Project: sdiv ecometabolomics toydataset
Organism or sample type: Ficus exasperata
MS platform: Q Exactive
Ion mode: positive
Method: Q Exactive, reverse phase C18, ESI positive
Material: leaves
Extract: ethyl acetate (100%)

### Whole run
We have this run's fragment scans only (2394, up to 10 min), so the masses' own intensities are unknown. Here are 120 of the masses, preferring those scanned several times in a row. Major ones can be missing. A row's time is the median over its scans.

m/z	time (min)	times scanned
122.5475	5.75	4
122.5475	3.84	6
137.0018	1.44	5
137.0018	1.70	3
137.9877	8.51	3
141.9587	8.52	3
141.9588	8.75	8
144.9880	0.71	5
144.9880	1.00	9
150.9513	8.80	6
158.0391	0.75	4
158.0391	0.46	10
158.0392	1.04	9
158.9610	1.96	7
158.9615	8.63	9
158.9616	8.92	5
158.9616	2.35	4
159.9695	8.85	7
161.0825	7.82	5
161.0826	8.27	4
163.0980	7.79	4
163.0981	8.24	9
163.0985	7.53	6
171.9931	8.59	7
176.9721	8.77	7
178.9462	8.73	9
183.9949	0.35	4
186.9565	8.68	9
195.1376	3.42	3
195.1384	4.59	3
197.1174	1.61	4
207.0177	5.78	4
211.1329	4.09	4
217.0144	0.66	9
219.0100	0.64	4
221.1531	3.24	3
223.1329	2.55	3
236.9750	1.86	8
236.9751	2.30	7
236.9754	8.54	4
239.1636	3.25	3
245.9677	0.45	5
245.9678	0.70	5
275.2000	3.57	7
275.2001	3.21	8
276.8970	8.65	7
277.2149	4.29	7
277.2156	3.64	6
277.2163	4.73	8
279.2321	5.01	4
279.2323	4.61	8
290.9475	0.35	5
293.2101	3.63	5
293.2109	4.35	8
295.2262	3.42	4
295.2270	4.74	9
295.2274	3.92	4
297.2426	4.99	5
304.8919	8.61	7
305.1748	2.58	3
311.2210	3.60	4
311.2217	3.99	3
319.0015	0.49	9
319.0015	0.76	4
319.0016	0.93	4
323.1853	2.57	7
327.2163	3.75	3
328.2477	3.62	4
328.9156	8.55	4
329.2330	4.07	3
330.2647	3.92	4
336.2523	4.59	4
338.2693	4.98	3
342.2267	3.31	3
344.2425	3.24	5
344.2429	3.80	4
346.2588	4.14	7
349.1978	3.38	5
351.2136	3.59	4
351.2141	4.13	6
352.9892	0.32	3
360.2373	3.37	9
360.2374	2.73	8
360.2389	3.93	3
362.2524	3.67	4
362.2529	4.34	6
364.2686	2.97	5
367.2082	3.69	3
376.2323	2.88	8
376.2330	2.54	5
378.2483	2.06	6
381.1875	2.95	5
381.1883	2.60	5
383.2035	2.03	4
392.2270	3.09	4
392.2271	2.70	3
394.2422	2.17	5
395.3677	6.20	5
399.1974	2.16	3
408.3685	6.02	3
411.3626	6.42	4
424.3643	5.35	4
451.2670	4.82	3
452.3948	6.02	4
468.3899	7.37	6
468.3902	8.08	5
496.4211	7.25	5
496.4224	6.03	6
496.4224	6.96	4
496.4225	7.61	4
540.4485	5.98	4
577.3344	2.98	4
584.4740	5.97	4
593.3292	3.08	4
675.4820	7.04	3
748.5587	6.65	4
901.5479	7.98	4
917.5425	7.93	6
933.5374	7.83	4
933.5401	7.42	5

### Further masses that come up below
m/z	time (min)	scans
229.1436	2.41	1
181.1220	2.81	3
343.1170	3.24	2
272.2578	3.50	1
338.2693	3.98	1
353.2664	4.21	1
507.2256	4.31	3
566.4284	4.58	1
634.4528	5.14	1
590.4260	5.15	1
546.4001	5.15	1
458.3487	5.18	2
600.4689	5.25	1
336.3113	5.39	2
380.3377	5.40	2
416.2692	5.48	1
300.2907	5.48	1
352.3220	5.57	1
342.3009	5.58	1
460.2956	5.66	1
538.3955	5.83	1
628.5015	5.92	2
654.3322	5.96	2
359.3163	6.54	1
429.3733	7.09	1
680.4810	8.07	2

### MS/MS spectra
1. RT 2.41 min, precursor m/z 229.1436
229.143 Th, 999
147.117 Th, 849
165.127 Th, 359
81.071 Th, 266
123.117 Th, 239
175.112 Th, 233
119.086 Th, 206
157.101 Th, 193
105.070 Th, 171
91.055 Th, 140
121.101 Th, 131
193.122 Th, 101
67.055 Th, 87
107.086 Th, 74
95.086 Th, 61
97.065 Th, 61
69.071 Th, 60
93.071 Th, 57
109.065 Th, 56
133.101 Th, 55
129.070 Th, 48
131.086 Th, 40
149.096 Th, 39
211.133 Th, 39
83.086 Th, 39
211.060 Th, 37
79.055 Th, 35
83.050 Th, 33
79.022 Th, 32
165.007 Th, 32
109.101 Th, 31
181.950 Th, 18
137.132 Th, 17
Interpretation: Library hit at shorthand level: FA 12:2;O2 | C12H20O4 | [M+H]+.
Annotated peaks: m/z 67.055 C5H7+; m/z 69.071 C5H9+; m/z 79.055 C6H7+; m/z 81.071 C6H9+; m/z 83.050 C5H7O+; m/z 83.086 C6H11+; m/z 91.055 C7H7+; m/z 93.071 C7H9+; m/z 95.086 C7H11+; m/z 97.065 C6H9O+; m/z 105.070 C8H9+; m/z 107.086 C8H11+; m/z 109.065 C7H9O+; m/z 109.101 C8H13+; m/z 119.086 C9H11+; m/z 121.101 C9H13+; m/z 123.117 C9H15+; m/z 129.070 C10H9+; m/z 133.101 C10H13+; m/z 137.132 C10H17+ loss of C2H4O4; m/z 147.117 C11H15+; m/z 157.101 C12H13+; m/z 165.127 C11H17O+ loss of CH2O2 + H2O; m/z 175.112 C12H15O+ loss of 3 H2O; m/z 193.122 C12H17O2+ loss of 2 H2O; m/z 229.143 C12H21O4+ precursor

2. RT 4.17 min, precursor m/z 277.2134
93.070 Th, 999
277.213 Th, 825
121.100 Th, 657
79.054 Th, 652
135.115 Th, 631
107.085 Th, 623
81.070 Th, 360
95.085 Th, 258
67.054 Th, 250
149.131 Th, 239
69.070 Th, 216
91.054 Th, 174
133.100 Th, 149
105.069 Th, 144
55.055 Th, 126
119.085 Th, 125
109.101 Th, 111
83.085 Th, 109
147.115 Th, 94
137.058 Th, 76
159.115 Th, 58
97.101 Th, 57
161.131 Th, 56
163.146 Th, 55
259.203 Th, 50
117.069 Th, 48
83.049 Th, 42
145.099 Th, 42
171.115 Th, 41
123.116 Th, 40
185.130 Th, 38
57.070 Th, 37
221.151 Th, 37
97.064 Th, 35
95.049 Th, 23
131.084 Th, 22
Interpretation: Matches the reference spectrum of FA 18:3;O: C18H30O3, ion [M+H-H2O]+. The places of the oxygens and of any double bond are not determined.
Annotated peaks: m/z 55.055 C4H7+; m/z 57.070 C4H9+; m/z 67.054 C5H7+; m/z 69.070 C5H9+; m/z 79.054 C6H7+; m/z 81.070 C6H9+; m/z 83.049 C5H7O+; m/z 83.085 C6H11+; m/z 91.054 C7H7+; m/z 93.070 C7H9+; m/z 95.049 C6H7O+; m/z 95.085 C7H11+; m/z 97.064 C6H9O+; m/z 97.101 C7H13+; m/z 105.069 C8H9+; m/z 107.085 C8H11+; m/z 109.101 C8H13+; m/z 117.069 C9H9+; m/z 119.085 C9H11+; m/z 121.100 C9H13+; m/z 123.116 C9H15+; m/z 131.084 C10H11+; m/z 133.100 C10H13+; m/z 135.115 C10H15+; m/z 147.115 C11H15+; m/z 149.131 C11H17+

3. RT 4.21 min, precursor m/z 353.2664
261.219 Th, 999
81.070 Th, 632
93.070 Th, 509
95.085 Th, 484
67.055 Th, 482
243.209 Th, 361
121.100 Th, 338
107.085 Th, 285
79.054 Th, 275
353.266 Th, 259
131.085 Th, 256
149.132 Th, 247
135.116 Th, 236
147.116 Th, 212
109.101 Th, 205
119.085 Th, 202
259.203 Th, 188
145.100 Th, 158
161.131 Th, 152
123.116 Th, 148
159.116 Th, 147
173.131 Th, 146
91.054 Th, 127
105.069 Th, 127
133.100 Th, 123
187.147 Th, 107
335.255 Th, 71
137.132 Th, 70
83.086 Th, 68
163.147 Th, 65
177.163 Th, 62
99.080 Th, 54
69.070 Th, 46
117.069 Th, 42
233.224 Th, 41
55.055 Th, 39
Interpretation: Tentatively the lipid MG 18:3 (C21H36O4, [M+H]+).
Annotated peaks: m/z 67.055 C5H7+; m/z 69.070 C5H9+; m/z 79.054 C6H7+; m/z 81.070 C6H9+; m/z 83.086 C6H11+; m/z 91.054 C7H7+; m/z 93.070 C7H9+; m/z 95.085 C7H11+; m/z 99.080 C6H11O+; m/z 105.069 C8H9+; m/z 107.085 C8H11+; m/z 109.101 C8H13+; m/z 117.069 C9H9+; m/z 119.085 C9H11+; m/z 121.100 C9H13+; m/z 123.116 C9H15+; m/z 131.085 C10H11+; m/z 133.100 C10H13+; m/z 135.116 C10H15+; m/z 137.132 C10H17+; m/z 145.100 C11H13+; m/z 147.116 C11H15+; m/z 149.132 C11H17+; m/z 159.116 C12H15+; m/z 161.131 C12H17+; m/z 163.147 C12H19+; m/z 173.131 C13H17+; m/z 177.163 C13H21+; m/z 187.147 C14H19+; m/z 233.224 C17H29+; m/z 243.209 C18H27+; m/z 259.203 C18H27O+; m/z 261.219 C18H29O+ loss of C3H8O3; m/z 353.266 C21H37O4+ precursor

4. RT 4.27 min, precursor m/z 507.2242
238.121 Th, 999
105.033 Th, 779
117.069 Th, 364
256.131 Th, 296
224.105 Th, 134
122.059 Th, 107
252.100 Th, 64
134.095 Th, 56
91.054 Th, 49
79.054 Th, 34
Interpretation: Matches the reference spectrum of Asperphenamate. Formula C32H30N2O4, ion [M+H]+, structure O=C(NC(COC(=O)C(Cc1ccccc1)NC(=O)c1ccccc1)Cc1ccccc1)c1ccccc1. Isomers are not excluded.
Annotated peaks: m/z 79.054 C6H7+; m/z 91.054 C7H7+ benzyl/tropylium; m/z 105.033 C7H5O+ benzoyl; m/z 117.069 C9H9+; m/z 122.059 C7H8NO+; m/z 134.095 C9H12N+; m/z 252.100 C16H14NO2+; m/z 256.131 C16H18NO2+

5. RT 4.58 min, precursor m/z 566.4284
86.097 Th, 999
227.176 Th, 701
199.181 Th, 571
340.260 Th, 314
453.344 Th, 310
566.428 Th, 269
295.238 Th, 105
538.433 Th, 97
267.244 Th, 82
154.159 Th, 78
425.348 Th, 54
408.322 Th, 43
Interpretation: Tentatively Viscumamide, CCC(C)C1NC(=O)C(CC(C)C)NC(=O)C(C(C)CC)NC(=O)C(CC(C)C)NC(=O)C(CC(C)C)NC1=O or a related isomer (C30H55N5O5, [M+H]+).
Annotated peaks: m/z 86.097 C5H12N+; m/z 154.159 C10H20N+; m/z 199.181 C11H23N2O+; m/z 227.176 C12H23N2O2+; m/z 267.244 C16H31N2O+; m/z 295.238 C17H31N2O2+; m/z 340.260 C18H34N3O3+; m/z 425.348 C23H45N4O3+; m/z 538.433 C29H56N5O4+ loss of CO; m/z 566.428 C30H56N5O5+ precursor

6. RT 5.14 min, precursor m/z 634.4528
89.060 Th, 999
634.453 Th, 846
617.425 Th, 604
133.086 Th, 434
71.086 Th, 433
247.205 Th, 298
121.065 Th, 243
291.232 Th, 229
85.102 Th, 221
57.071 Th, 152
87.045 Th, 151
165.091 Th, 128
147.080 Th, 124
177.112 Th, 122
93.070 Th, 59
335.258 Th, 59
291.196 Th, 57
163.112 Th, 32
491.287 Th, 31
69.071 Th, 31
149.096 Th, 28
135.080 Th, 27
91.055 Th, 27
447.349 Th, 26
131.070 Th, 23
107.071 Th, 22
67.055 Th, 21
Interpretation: C33H60O10, seen as [M+NH4]+. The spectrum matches Nonoxynol-9, CCCCCCCCCc1ccc(OCCOCCOCCOCCOCCOCCOCCOCCOCCO)cc1 (MSI level 2). Regioisomers cannot be ruled out by MS2.
Annotated peaks: m/z 57.071 C4H9+; m/z 71.086 C5H11+; m/z 85.102 C6H13+; m/z 87.045 C4H7O2+; m/z 89.060 C4H9O2+; m/z 91.055 C7H7+ benzyl/tropylium; m/z 93.070 C7H9+; m/z 107.071 C4H11O3+; m/z 121.065 C8H9O+; m/z 131.070 C6H11O3+; m/z 133.086 C6H13O3+; m/z 135.080 C9H11O+; m/z 147.080 C10H11O+; m/z 149.096 C10H13O+; m/z 163.112 C11H15O+; m/z 165.091 C10H13O2+; m/z 177.112 C8H17O4+; m/z 247.205 C17H27O+; m/z 291.232 C19H31O2+; m/z 335.258 C21H35O3+; m/z 491.287 C24H43O10+; m/z 617.425 C33H61O10+ loss of NH3; m/z 634.453 C33H64NO10+ precursor

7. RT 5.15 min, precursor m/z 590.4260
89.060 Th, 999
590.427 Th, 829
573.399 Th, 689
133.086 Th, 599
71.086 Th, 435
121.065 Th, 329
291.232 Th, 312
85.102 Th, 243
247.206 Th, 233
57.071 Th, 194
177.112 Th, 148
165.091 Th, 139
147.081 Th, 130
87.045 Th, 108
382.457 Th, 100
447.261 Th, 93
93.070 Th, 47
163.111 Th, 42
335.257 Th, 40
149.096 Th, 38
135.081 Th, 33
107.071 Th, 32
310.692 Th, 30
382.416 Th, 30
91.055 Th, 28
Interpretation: Tentatively CCCCCCCCCc1ccc(OCCOCCOCCOCCOCCOCCOCCOCCO)cc1 or a related isomer (C31H56O9, [M+NH4]+). Class: Phenol ethers.
Annotated peaks: m/z 57.071 C4H9+; m/z 71.086 C5H11+; m/z 85.102 C6H13+; m/z 87.045 C4H7O2+; m/z 93.070 C7H9+; m/z 121.065 C8H9O+; m/z 147.081 C10H11O+; m/z 163.111 C11H15O+; m/z 165.091 C10H13O2+; m/z 247.206 C17H27O+; m/z 291.232 C19H31O2+; m/z 447.261 C22H39O9+; m/z 573.399 C31H57O9+ loss of NH3; m/z 590.427 C31H60NO9+ precursor
Ranked candidates for C31H56O9 [M+NH4]+: CCCCCCCCCc1ccc(OCCOCCOCCOCCOCCOCCOCCOCCO)cc1 0.42; CCCCCCC(C)(C)c1ccc(OCCOCCOCCOCCOCCOCCOCCOCCO)cc1 0.07; CCC(C)CCC(CC)c1ccc(OCCOCCOCCOCCOCCOCCOCCOCCO)cc1 0.03; not listed 0.48

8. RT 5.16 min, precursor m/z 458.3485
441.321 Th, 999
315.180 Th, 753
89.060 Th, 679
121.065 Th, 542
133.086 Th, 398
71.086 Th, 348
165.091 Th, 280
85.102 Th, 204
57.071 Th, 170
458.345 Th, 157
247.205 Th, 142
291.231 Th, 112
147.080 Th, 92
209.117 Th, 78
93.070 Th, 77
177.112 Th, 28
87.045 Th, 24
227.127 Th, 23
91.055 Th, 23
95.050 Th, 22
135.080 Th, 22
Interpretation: Tentatively CCCCCCC(C)(C)c1ccc(OCCOCCOCCOCCOCCO)cc1 or a related isomer (C25H44O6, [M+NH4]+).
Annotated peaks: m/z 57.071 C4H9+; m/z 71.086 C5H11+; m/z 85.102 C6H13+; m/z 93.070 C7H9+; m/z 121.065 C8H9O+; m/z 147.080 C10H11O+; m/z 165.091 C10H13O2+; m/z 209.117 C12H17O3+; m/z 247.205 C17H27O+; m/z 315.180 C16H27O6+; m/z 441.321 C25H45O6+ loss of NH3; m/z 458.345 C25H48NO6+ precursor
Ranked candidates for C25H44O6 [M+NH4]+: CCCCCCC(C)(C)c1ccc(OCCOCCOCCOCCOCCO)cc1 0.40; CCCCCCCCCc1ccc(OCCOCCOCCOCCOCCO)cc1 0.12; CCC(C)CCC(CC)c1ccc(OCCOCCOCCOCCOCCO)cc1 0.03; not listed 0.45

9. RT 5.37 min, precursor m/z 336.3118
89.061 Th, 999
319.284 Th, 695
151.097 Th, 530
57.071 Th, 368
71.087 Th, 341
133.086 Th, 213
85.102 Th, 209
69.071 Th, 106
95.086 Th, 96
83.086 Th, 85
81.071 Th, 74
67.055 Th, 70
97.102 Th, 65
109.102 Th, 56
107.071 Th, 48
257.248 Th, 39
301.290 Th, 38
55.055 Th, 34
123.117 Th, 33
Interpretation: [M+NH4]+ of C18H38O4; probably Triethylene Glycol Monododecyl Ether, CCCCCCCCCCCCOCCOCCOCCO or a near isomer.
Annotated peaks: m/z 57.071 C4H9+; m/z 67.055 C5H7+; m/z 69.071 C5H9+; m/z 71.087 C5H11+; m/z 81.071 C6H9+; m/z 83.086 C6H11+; m/z 85.102 C6H13+; m/z 95.086 C7H11+; m/z 97.102 C7H13+; m/z 107.071 C4H11O3+; m/z 109.102 C8H13+; m/z 151.097 C6H15O4+; m/z 319.284 C18H39O4+ loss of NH3

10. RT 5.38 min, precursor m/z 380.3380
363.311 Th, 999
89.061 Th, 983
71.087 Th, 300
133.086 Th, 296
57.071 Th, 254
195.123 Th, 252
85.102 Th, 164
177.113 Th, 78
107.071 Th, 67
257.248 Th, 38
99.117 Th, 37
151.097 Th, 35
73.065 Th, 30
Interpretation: [M+NH4]+ of C20H42O5; probably 3,6,9,12-Tetraoxatetracosan-1-ol, CCCCCCCCCCCCOCCOCCOCCOCCO or a near isomer.
Annotated peaks: m/z 57.071 C4H9+; m/z 71.087 C5H11+; m/z 85.102 C6H13+; m/z 107.071 C4H11O3+; m/z 195.123 C8H19O5+; m/z 363.311 C20H43O5+ loss of NH3

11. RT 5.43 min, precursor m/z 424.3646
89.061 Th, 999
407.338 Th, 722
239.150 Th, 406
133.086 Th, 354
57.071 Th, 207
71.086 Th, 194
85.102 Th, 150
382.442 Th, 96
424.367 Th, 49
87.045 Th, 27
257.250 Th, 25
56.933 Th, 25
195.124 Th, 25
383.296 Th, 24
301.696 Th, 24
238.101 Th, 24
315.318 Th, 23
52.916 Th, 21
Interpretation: Laureth-5, CCCCCCCCCCCCOCCOCCOCCOCCOCCO or a close isomer (C22H46O6, [M+NH4]+).
Annotated peaks: m/z 57.071 C4H9+; m/z 71.086 C5H11+; m/z 85.102 C6H13+; m/z 239.150 C10H23O6+; m/z 407.338 C22H47O6+ loss of NH3; m/z 424.367 C22H50NO6+ precursor
Ranked candidates for C22H46O6 [M+NH4]+: Laureth-5, CCCCCCCCCCCCOCCOCCOCCOCCOCCO 0.45; not listed 0.55

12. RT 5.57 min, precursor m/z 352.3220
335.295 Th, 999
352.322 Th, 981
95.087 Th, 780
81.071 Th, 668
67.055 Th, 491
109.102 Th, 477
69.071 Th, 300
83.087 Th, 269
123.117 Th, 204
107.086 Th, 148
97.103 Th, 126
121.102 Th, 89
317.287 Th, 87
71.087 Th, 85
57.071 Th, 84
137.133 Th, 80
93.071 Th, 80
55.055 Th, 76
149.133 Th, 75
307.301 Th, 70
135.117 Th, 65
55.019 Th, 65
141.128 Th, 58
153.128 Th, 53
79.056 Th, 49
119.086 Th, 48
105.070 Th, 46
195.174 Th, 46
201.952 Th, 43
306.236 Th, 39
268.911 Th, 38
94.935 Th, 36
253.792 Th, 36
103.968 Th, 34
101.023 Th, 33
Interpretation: Tentatively the lipid FA 22:3 (C22H38O2, [M+NH4]+).
Annotated peaks: m/z 55.019 C3H3O+; m/z 55.055 C4H7+; m/z 57.071 C4H9+; m/z 67.055 C5H7+; m/z 69.071 C5H9+; m/z 71.087 C5H11+; m/z 79.056 C6H7+; m/z 81.071 C6H9+; m/z 83.087 C6H11+; m/z 93.071 C7H9+; m/z 95.087 C7H11+; m/z 97.103 C7H13+; m/z 105.070 C8H9+; m/z 107.086 C8H11+; m/z 109.102 C8H13+; m/z 119.086 C9H11+; m/z 121.102 C9H13+; m/z 123.117 C9H15+; m/z 135.117 C10H15+; m/z 137.133 C10H17+; m/z 141.128 C9H17O+; m/z 149.133 C11H17+; m/z 153.128 C10H17O+; m/z 195.174 C13H23O+; m/z 307.301 C21H39O+ loss of CH3NO; m/z 317.287 C22H37O+ loss of H2O + NH3; m/z 335.295 C22H39O2+ loss of NH3; m/z 352.322 C22H42NO2+ precursor

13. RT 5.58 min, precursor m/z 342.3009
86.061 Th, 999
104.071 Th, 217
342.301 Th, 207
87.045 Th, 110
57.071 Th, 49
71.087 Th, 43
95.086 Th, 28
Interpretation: GABA-C16:0, C20H39NO3, [M+H]+, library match (level 2). SMILES CCCCCCCCCCCCCCCC(=O)NCCCC(=O)O The isomer N-Stearoylglycine fits about as well.
Annotated peaks: m/z 57.071 C4H9+; m/z 71.087 C5H11+; m/z 86.061 C4H8NO+; m/z 87.045 C4H7O2+; m/z 95.086 C7H11+; m/z 104.071 C4H10NO2+; m/z 342.301 C20H40NO3+ precursor

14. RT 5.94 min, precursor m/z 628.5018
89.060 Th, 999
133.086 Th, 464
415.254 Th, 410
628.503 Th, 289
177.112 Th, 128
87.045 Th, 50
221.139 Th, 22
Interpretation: Tentatively CCCCCCCCCCCCCCOCCOCCOCCOCCOCCOCCOCCOCCOCCO or a related isomer (C32H66O10, [M+NH4]+).
Annotated peaks: m/z 87.045 C4H7O2+; m/z 89.060 C4H9O2+; m/z 133.086 C6H13O3+; m/z 177.112 C8H17O4+; m/z 415.254 C18H39O10+; m/z 628.503 C32H70NO10+ precursor

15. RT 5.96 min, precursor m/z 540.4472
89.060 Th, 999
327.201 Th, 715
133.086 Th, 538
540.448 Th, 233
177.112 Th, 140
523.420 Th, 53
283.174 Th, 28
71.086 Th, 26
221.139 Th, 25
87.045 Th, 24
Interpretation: Tentatively CCCCCCCCCCCCCCOCCOCCOCCOCCOCCOCCOCCO or a related isomer (C28H58O8, [M+NH4]+). Class: Organooxygen compounds.
Annotated peaks: m/z 327.201 C14H31O8+; m/z 523.420 C28H59O8+ loss of NH3; m/z 540.448 C28H62NO8+ precursor

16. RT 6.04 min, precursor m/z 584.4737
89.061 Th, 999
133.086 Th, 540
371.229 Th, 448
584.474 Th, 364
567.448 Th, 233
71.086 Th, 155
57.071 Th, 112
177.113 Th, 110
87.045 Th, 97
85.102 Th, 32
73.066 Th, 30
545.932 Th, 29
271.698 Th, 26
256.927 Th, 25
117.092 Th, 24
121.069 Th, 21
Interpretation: [M+NH4]+ of C30H62O9; probably CCCCCCCCCCCCCCOCCOCCOCCOCCOCCOCCOCCOCCO or a near isomer. Class: Organooxygen compounds.
Annotated peaks: m/z 57.071 C4H9+; m/z 71.086 C5H11+; m/z 87.045 C4H7O2+; m/z 89.061 C4H9O2+; m/z 133.086 C6H13O3+; m/z 177.113 C8H17O4+; m/z 371.229 C16H35O9+; m/z 567.448 C30H63O9+ loss of NH3; m/z 584.474 C30H66NO9+ precursor

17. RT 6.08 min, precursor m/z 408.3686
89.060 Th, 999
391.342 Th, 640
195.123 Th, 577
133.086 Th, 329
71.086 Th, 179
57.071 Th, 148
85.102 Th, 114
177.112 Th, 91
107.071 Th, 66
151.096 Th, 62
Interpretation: Tentatively 2-[2-[2-(2-tetradecoxyethoxy)ethoxy]ethoxy]ethanol, CCCCCCCCCCCCCCOCCOCCOCCOCCO or a related isomer (C22H46O5, [M+NH4]+).
Annotated peaks: m/z 57.071 C4H9+; m/z 71.086 C5H11+; m/z 85.102 C6H13+; m/z 107.071 C4H11O3+; m/z 151.096 C6H15O4+; m/z 195.123 C8H19O5+; m/z 391.342 C22H47O5+ loss of NH3

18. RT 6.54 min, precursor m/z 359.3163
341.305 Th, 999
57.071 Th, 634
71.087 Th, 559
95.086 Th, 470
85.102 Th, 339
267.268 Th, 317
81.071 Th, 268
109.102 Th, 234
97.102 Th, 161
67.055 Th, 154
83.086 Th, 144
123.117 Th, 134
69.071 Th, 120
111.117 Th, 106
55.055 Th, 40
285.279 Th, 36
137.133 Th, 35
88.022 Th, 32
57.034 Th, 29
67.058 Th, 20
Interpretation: MG 18:0, C21H42O4, [M+H]+ (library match).
Annotated peaks: m/z 55.055 C4H7+; m/z 57.034 C3H5O+; m/z 57.071 C4H9+; m/z 67.055 C5H7+; m/z 69.071 C5H9+; m/z 71.087 C5H11+; m/z 81.071 C6H9+; m/z 83.086 C6H11+; m/z 85.102 C6H13+; m/z 95.086 C7H11+; m/z 97.102 C7H13+; m/z 109.102 C8H13+; m/z 111.117 C8H15+; m/z 123.117 C9H15+; m/z 137.133 C10H17+; m/z 267.268 C18H35O+ loss of C3H8O3; m/z 285.279 C18H37O2+ loss of C3H6O2; m/z 341.305 C21H41O3+ loss of H2O

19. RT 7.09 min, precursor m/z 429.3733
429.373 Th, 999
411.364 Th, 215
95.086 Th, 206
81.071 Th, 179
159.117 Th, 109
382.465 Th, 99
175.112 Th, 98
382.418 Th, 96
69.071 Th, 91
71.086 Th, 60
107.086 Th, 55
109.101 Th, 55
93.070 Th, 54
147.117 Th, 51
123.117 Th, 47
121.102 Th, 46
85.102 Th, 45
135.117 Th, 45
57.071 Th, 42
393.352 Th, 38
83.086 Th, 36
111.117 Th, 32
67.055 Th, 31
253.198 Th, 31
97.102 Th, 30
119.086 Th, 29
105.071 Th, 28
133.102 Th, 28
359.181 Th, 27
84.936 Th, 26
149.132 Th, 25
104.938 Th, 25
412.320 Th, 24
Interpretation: Tentatively CCC(CCC(C)C1CCC2C3C(=O)C=C4CC(O)CCC4(C)C3CCC12C)C(C)C or a related isomer (C29H48O2, [M+H]+).
Annotated peaks: m/z 57.071 C4H9+; m/z 67.055 C5H7+; m/z 69.071 C5H9+; m/z 71.086 C5H11+; m/z 81.071 C6H9+; m/z 83.086 C6H11+; m/z 85.102 C6H13+; m/z 93.070 C7H9+; m/z 95.086 C7H11+; m/z 97.102 C7H13+; m/z 105.071 C8H9+; m/z 107.086 C8H11+; m/z 109.101 C8H13+; m/z 111.117 C8H15+; m/z 119.086 C9H11+; m/z 121.102 C9H13+; m/z 123.117 C9H15+; m/z 133.102 C10H13+; m/z 135.117 C10H15+; m/z 147.117 C11H15+; m/z 149.132 C11H17+; m/z 159.117 C12H15+; m/z 175.112 C12H15O+; m/z 393.352 C29H45+ loss of 2 H2O; m/z 411.364 C29H47O+ loss of H2O; m/z 429.373 C29H49O2+ precursor
Ranked candidates for C29H48O2 [M+H]+: CCC(CCC(C)C1CCC2C3C(=O)C=C4CC(O)CCC4(C)C3CCC12C)C(C)C 0.46; Stigmastane-3,6-dione, CCC(CCC(C)C1CCC2C3CC(=O)C4CC(=O)CCC4(C)C3CCC12C)C(C)C 0.08; CCC(CCC(C)C1CCC2C3C(C=O)=C4CC(O)CCC4(C)C3CCC12C)C(C)C 0.04; CCC(CCC(C)C1CCC2C3C(=O)C(=O)C4CCCCC4(C)C3CCC12C)C(C)C 0.03; not listed 0.39

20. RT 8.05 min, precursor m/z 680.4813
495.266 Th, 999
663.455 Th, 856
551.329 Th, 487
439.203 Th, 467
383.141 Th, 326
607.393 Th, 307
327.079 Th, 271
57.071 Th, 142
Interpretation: Likely Tris(2,4-di-tert-butylphenyl)phosphate, CC(C)(C)c1ccc(OP(=O)(Oc2ccc(C(C)(C)C)cc2C(C)(C)C)Oc2ccc(C(C)(C)C)cc2C(C)(C)C)c(C(C)(C)C)c1 (C42H63O4P, [M+NH4]+).
Annotated peaks: m/z 57.071 C4H9+; m/z 383.141 C22H24O4P+; m/z 439.203 C26H32O4P+; m/z 495.266 C30H40O4P+; m/z 551.329 C34H48O4P+; m/z 607.393 C38H56O4P+ loss of C4H11N; m/z 663.455 C42H64O4P+ loss of NH3
Ranked candidates for C42H63O4P [M+NH4]+: Tris(2,4-di-tert-butylphenyl)phosphate, CC(C)(C)c1ccc(OP(=O)(Oc2ccc(C(C)(C)C)cc2C(C)(C)C)Oc2ccc(C(C)(C)C)cc2C(C)(C)C)c(C(C)(C)C)c1 0.84; not listed 0.16

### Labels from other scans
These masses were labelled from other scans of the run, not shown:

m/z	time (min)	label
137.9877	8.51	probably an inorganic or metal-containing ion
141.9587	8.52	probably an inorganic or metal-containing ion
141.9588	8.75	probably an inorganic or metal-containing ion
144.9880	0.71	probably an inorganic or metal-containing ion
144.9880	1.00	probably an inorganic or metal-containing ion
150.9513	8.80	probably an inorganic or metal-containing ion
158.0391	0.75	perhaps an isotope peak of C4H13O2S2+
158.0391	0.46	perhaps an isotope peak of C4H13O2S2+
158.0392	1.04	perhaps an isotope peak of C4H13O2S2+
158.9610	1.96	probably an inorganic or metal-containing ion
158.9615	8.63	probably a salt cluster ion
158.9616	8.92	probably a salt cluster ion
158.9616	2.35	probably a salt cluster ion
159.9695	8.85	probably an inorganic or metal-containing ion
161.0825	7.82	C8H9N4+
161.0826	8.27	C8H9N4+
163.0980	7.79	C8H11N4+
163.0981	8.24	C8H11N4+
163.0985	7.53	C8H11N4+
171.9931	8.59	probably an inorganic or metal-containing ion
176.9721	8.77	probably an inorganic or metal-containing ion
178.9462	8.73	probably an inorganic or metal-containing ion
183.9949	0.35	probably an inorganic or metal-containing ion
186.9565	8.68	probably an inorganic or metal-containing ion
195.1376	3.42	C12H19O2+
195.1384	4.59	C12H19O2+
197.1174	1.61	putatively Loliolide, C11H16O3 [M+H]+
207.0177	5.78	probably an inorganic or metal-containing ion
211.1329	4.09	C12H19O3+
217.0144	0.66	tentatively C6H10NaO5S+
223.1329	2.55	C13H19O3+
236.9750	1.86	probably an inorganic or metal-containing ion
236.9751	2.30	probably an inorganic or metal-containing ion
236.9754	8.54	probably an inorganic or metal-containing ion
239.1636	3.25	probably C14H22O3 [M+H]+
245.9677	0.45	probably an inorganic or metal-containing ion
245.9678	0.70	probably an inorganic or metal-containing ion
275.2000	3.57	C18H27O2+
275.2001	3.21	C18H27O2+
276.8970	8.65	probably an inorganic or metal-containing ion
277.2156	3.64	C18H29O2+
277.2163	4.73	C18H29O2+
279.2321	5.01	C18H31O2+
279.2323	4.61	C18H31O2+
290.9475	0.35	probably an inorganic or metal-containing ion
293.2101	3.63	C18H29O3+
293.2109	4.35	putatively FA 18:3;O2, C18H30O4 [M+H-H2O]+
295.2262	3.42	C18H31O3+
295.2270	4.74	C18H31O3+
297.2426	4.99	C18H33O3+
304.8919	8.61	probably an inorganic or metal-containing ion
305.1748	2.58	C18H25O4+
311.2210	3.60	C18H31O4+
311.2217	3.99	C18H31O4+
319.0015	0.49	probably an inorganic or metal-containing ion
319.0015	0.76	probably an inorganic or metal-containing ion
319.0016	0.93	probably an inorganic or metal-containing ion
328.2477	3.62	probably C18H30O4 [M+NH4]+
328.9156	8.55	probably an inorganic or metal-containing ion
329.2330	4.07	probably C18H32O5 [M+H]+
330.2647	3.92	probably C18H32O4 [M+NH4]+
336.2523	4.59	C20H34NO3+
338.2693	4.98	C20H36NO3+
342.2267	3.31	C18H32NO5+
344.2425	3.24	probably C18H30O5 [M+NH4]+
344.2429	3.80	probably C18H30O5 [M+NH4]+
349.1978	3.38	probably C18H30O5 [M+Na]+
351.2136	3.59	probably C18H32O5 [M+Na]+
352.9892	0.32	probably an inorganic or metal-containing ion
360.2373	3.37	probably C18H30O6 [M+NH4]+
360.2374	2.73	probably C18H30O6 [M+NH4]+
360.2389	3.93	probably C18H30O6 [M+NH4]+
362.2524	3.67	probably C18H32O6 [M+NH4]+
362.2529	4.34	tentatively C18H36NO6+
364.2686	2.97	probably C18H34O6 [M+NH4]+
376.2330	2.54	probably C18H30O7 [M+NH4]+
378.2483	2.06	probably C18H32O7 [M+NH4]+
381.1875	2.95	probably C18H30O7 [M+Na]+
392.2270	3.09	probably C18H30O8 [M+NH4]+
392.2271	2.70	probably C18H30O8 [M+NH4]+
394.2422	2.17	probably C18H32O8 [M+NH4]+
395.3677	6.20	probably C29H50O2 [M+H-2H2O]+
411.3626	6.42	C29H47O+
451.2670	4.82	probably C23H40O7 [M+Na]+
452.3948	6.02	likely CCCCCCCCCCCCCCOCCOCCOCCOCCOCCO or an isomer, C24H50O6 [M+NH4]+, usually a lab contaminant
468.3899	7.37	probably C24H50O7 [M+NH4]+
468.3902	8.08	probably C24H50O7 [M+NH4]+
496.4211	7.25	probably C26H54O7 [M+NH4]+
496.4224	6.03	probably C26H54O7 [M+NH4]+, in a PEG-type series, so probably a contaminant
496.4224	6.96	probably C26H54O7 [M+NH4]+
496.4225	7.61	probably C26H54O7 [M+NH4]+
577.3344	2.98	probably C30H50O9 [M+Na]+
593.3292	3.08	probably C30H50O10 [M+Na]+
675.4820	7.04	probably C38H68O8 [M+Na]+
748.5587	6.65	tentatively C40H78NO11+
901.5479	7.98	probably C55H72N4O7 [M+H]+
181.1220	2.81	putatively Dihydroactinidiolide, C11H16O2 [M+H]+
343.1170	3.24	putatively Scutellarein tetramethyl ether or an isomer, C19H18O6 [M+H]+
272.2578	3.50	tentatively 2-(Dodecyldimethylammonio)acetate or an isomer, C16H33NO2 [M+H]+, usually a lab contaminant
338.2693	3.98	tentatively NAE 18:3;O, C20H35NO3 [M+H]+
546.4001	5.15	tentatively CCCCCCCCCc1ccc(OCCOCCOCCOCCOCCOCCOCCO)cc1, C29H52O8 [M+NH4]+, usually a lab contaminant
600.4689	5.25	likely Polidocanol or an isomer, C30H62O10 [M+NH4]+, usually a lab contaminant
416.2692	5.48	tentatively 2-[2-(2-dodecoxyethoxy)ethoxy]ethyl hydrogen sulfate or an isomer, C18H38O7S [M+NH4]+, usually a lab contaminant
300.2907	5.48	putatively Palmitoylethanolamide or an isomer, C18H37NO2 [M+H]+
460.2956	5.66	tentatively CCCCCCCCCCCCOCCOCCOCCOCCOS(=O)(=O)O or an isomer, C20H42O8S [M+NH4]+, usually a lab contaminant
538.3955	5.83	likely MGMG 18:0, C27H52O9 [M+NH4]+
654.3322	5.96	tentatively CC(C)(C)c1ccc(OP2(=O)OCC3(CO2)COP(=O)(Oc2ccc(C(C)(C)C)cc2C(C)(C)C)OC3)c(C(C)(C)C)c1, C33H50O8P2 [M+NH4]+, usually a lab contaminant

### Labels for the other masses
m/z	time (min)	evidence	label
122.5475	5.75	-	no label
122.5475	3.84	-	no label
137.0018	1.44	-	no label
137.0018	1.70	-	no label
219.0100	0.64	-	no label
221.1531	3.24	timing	probably [M+H-H2O]+ of the molecule that gives 239.1636 (C14H22O3)
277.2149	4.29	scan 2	putatively FA 18:3;O, C18H30O3 [M+H-H2O]+
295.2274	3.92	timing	probably [M+H-H2O]+ of the molecule that gives 330.2647 (C18H32O4)
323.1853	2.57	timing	probably [M+H-2H2O]+ of the molecule that gives 376.2330 (C18H30O7)
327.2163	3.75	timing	probably [M+H]+ of the molecule that gives 344.2429 (C18H30O5)
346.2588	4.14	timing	probably [M+NH4]+ of the molecule that gives 329.2330 (C18H32O5)
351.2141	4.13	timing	probably [M+Na]+ of the molecule that gives 329.2330 (C18H32O5)
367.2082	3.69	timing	probably [M+Na]+ of the molecule that gives 362.2524 (C18H32O6)
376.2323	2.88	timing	probably [M+NH4]+ of the molecule that gives 381.1875 (C18H30O7)
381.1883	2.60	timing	probably [M+Na]+ of the molecule that gives 376.2330 (C18H30O7)
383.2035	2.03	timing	probably [M+Na]+ of the molecule that gives 378.2483 (C18H32O7)
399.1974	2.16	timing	probably [M+Na]+ of the molecule that gives 394.2422 (C18H32O8)
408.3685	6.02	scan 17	tentatively 2-[2-[2-(2-tetradecoxyethoxy)ethoxy]ethoxy]ethanol or an isomer, C22H46O5 [M+NH4]+, usually a lab contaminant
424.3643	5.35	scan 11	Laureth-5 or an isomer, C22H46O6 [M+NH4]+, usually a lab contaminant
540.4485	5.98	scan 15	tentatively CCCCCCCCCCCCCCOCCOCCOCCOCCOCCOCCOCCO or an isomer, C28H58O8 [M+NH4]+, usually a lab contaminant
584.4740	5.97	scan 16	likely CCCCCCCCCCCCCCOCCOCCOCCOCCOCCOCCOCCOCCO or an isomer, C30H62O9 [M+NH4]+, usually a lab contaminant
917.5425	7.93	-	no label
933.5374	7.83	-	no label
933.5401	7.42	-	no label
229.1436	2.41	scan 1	putatively FA 12:2;O2, C12H20O4 [M+H]+
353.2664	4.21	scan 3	tentatively MG 18:3, C21H36O4 [M+H]+
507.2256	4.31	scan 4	putatively Asperphenamate, C32H30N2O4 [M+H]+
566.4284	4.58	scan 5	tentatively Viscumamide or an isomer, C30H55N5O5 [M+H]+
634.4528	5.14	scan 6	putatively Nonoxynol-9, C33H60O10 [M+NH4]+, usually a lab contaminant
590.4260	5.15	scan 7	tentatively CCCCCCCCCc1ccc(OCCOCCOCCOCCOCCOCCOCCOCCO)cc1 or an isomer, C31H56O9 [M+NH4]+, usually a lab contaminant
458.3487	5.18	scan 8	tentatively CCCCCCC(C)(C)c1ccc(OCCOCCOCCOCCOCCO)cc1 or an isomer, C25H44O6 [M+NH4]+, usually a lab contaminant
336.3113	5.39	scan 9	likely Triethylene Glycol Monododecyl Ether or an isomer, C18H38O4 [M+NH4]+, usually a lab contaminant
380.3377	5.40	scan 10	likely 3,6,9,12-Tetraoxatetracosan-1-ol or an isomer, C20H42O5 [M+NH4]+, usually a lab contaminant
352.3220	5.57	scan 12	tentatively FA 22:3, C22H38O2 [M+NH4]+
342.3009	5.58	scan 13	putatively GABA-C16:0 or an isomer, C20H39NO3 [M+H]+
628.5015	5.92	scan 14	tentatively CCCCCCCCCCCCCCOCCOCCOCCOCCOCCOCCOCCOCCOCCO or an isomer, C32H66O10 [M+NH4]+, usually a lab contaminant
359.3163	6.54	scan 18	putatively MG 18:0, C21H42O4 [M+H]+
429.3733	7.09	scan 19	tentatively CCC(CCC(C)C1CCC2C3C(=O)C=C4CC(O)CCC4(C)C3CCC12C)C(C)C or an isomer, C29H48O2 [M+H]+
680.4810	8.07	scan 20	likely Tris(2,4-di-tert-butylphenyl)phosphate, C42H63O4P [M+NH4]+, usually a lab contaminant

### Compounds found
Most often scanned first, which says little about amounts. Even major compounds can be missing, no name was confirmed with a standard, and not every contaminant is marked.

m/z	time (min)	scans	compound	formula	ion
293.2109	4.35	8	putatively FA 18:3;O2	C18H30O4	[M+H-H2O]+
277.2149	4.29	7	putatively FA 18:3;O	C18H30O3	[M+H-H2O]+
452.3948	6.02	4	likely CCCCCCCCCCCCCCOCCOCCOCCOCCOCCO or an isomer, usually a lab contaminant	C24H50O6	[M+NH4]+
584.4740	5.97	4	likely CCCCCCCCCCCCCCOCCOCCOCCOCCOCCOCCOCCOCCO or an isomer, usually a lab contaminant	C30H62O9	[M+NH4]+
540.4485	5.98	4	tentatively CCCCCCCCCCCCCCOCCOCCOCCOCCOCCOCCOCCO or an isomer, usually a lab contaminant	C28H58O8	[M+NH4]+
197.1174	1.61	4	putatively Loliolide	C11H16O3	[M+H]+
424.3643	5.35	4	Laureth-5 or an isomer, usually a lab contaminant	C22H46O6	[M+NH4]+
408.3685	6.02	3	tentatively 2-[2-[2-(2-tetradecoxyethoxy)ethoxy]ethoxy]ethanol or an isomer, usually a lab contaminant	C22H46O5	[M+NH4]+
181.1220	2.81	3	putatively Dihydroactinidiolide	C11H16O2	[M+H]+
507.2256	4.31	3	putatively Asperphenamate	C32H30N2O4	[M+H]+
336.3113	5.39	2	likely Triethylene Glycol Monododecyl Ether or an isomer, usually a lab contaminant	C18H38O4	[M+NH4]+
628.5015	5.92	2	tentatively CCCCCCCCCCCCCCOCCOCCOCCOCCOCCOCCOCCOCCOCCO or an isomer, usually a lab contaminant	C32H66O10	[M+NH4]+
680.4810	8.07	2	likely Tris(2,4-di-tert-butylphenyl)phosphate, usually a lab contaminant	C42H63O4P	[M+NH4]+
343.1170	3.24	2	putatively Scutellarein tetramethyl ether or an isomer	C19H18O6	[M+H]+
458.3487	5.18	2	tentatively CCCCCCC(C)(C)c1ccc(OCCOCCOCCOCCOCCO)cc1 or an isomer, usually a lab contaminant	C25H44O6	[M+NH4]+
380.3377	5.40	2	likely 3,6,9,12-Tetraoxatetracosan-1-ol or an isomer, usually a lab contaminant	C20H42O5	[M+NH4]+
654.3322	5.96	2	tentatively CC(C)(C)c1ccc(OP2(=O)OCC3(CO2)COP(=O)(Oc2ccc(C(C)(C)C)cc2C(C)(C)C)OC3)c(C(C)(C)C)c1, usually a lab contaminant	C33H50O8P2	[M+NH4]+
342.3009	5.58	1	putatively GABA-C16:0 or an isomer	C20H39NO3	[M+H]+
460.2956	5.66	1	tentatively CCCCCCCCCCCCOCCOCCOCCOCCOS(=O)(=O)O or an isomer, usually a lab contaminant	C20H42O8S	[M+NH4]+
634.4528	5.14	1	putatively Nonoxynol-9, usually a lab contaminant	C33H60O10	[M+NH4]+
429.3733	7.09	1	tentatively CCC(CCC(C)C1CCC2C3C(=O)C=C4CC(O)CCC4(C)C3CCC12C)C(C)C or an isomer	C29H48O2	[M+H]+
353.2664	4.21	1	tentatively MG 18:3	C21H36O4	[M+H]+
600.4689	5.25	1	likely Polidocanol or an isomer, usually a lab contaminant	C30H62O10	[M+NH4]+
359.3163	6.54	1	putatively MG 18:0	C21H42O4	[M+H]+
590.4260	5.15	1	tentatively CCCCCCCCCc1ccc(OCCOCCOCCOCCOCCOCCOCCOCCO)cc1 or an isomer, usually a lab contaminant	C31H56O9	[M+NH4]+
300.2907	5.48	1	putatively Palmitoylethanolamide or an isomer	C18H37NO2	[M+H]+
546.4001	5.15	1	tentatively CCCCCCCCCc1ccc(OCCOCCOCCOCCOCCOCCOCCO)cc1, usually a lab contaminant	C29H52O8	[M+NH4]+
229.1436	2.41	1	putatively FA 12:2;O2	C12H20O4	[M+H]+
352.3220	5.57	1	tentatively FA 22:3	C22H38O2	[M+NH4]+
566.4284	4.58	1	tentatively Viscumamide or an isomer	C30H55N5O5	[M+H]+
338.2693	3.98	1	tentatively NAE 18:3;O	C20H35NO3	[M+H]+
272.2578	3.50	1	tentatively 2-(Dodecyldimethylammonio)acetate or an isomer, usually a lab contaminant	C16H33NO2	[M+H]+
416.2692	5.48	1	tentatively 2-[2-(2-dodecoxyethoxy)ethoxy]ethyl hydrogen sulfate or an isomer, usually a lab contaminant	C18H38O7S	[M+NH4]+
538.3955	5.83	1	likely MGMG 18:0	C27H52O9	[M+NH4]+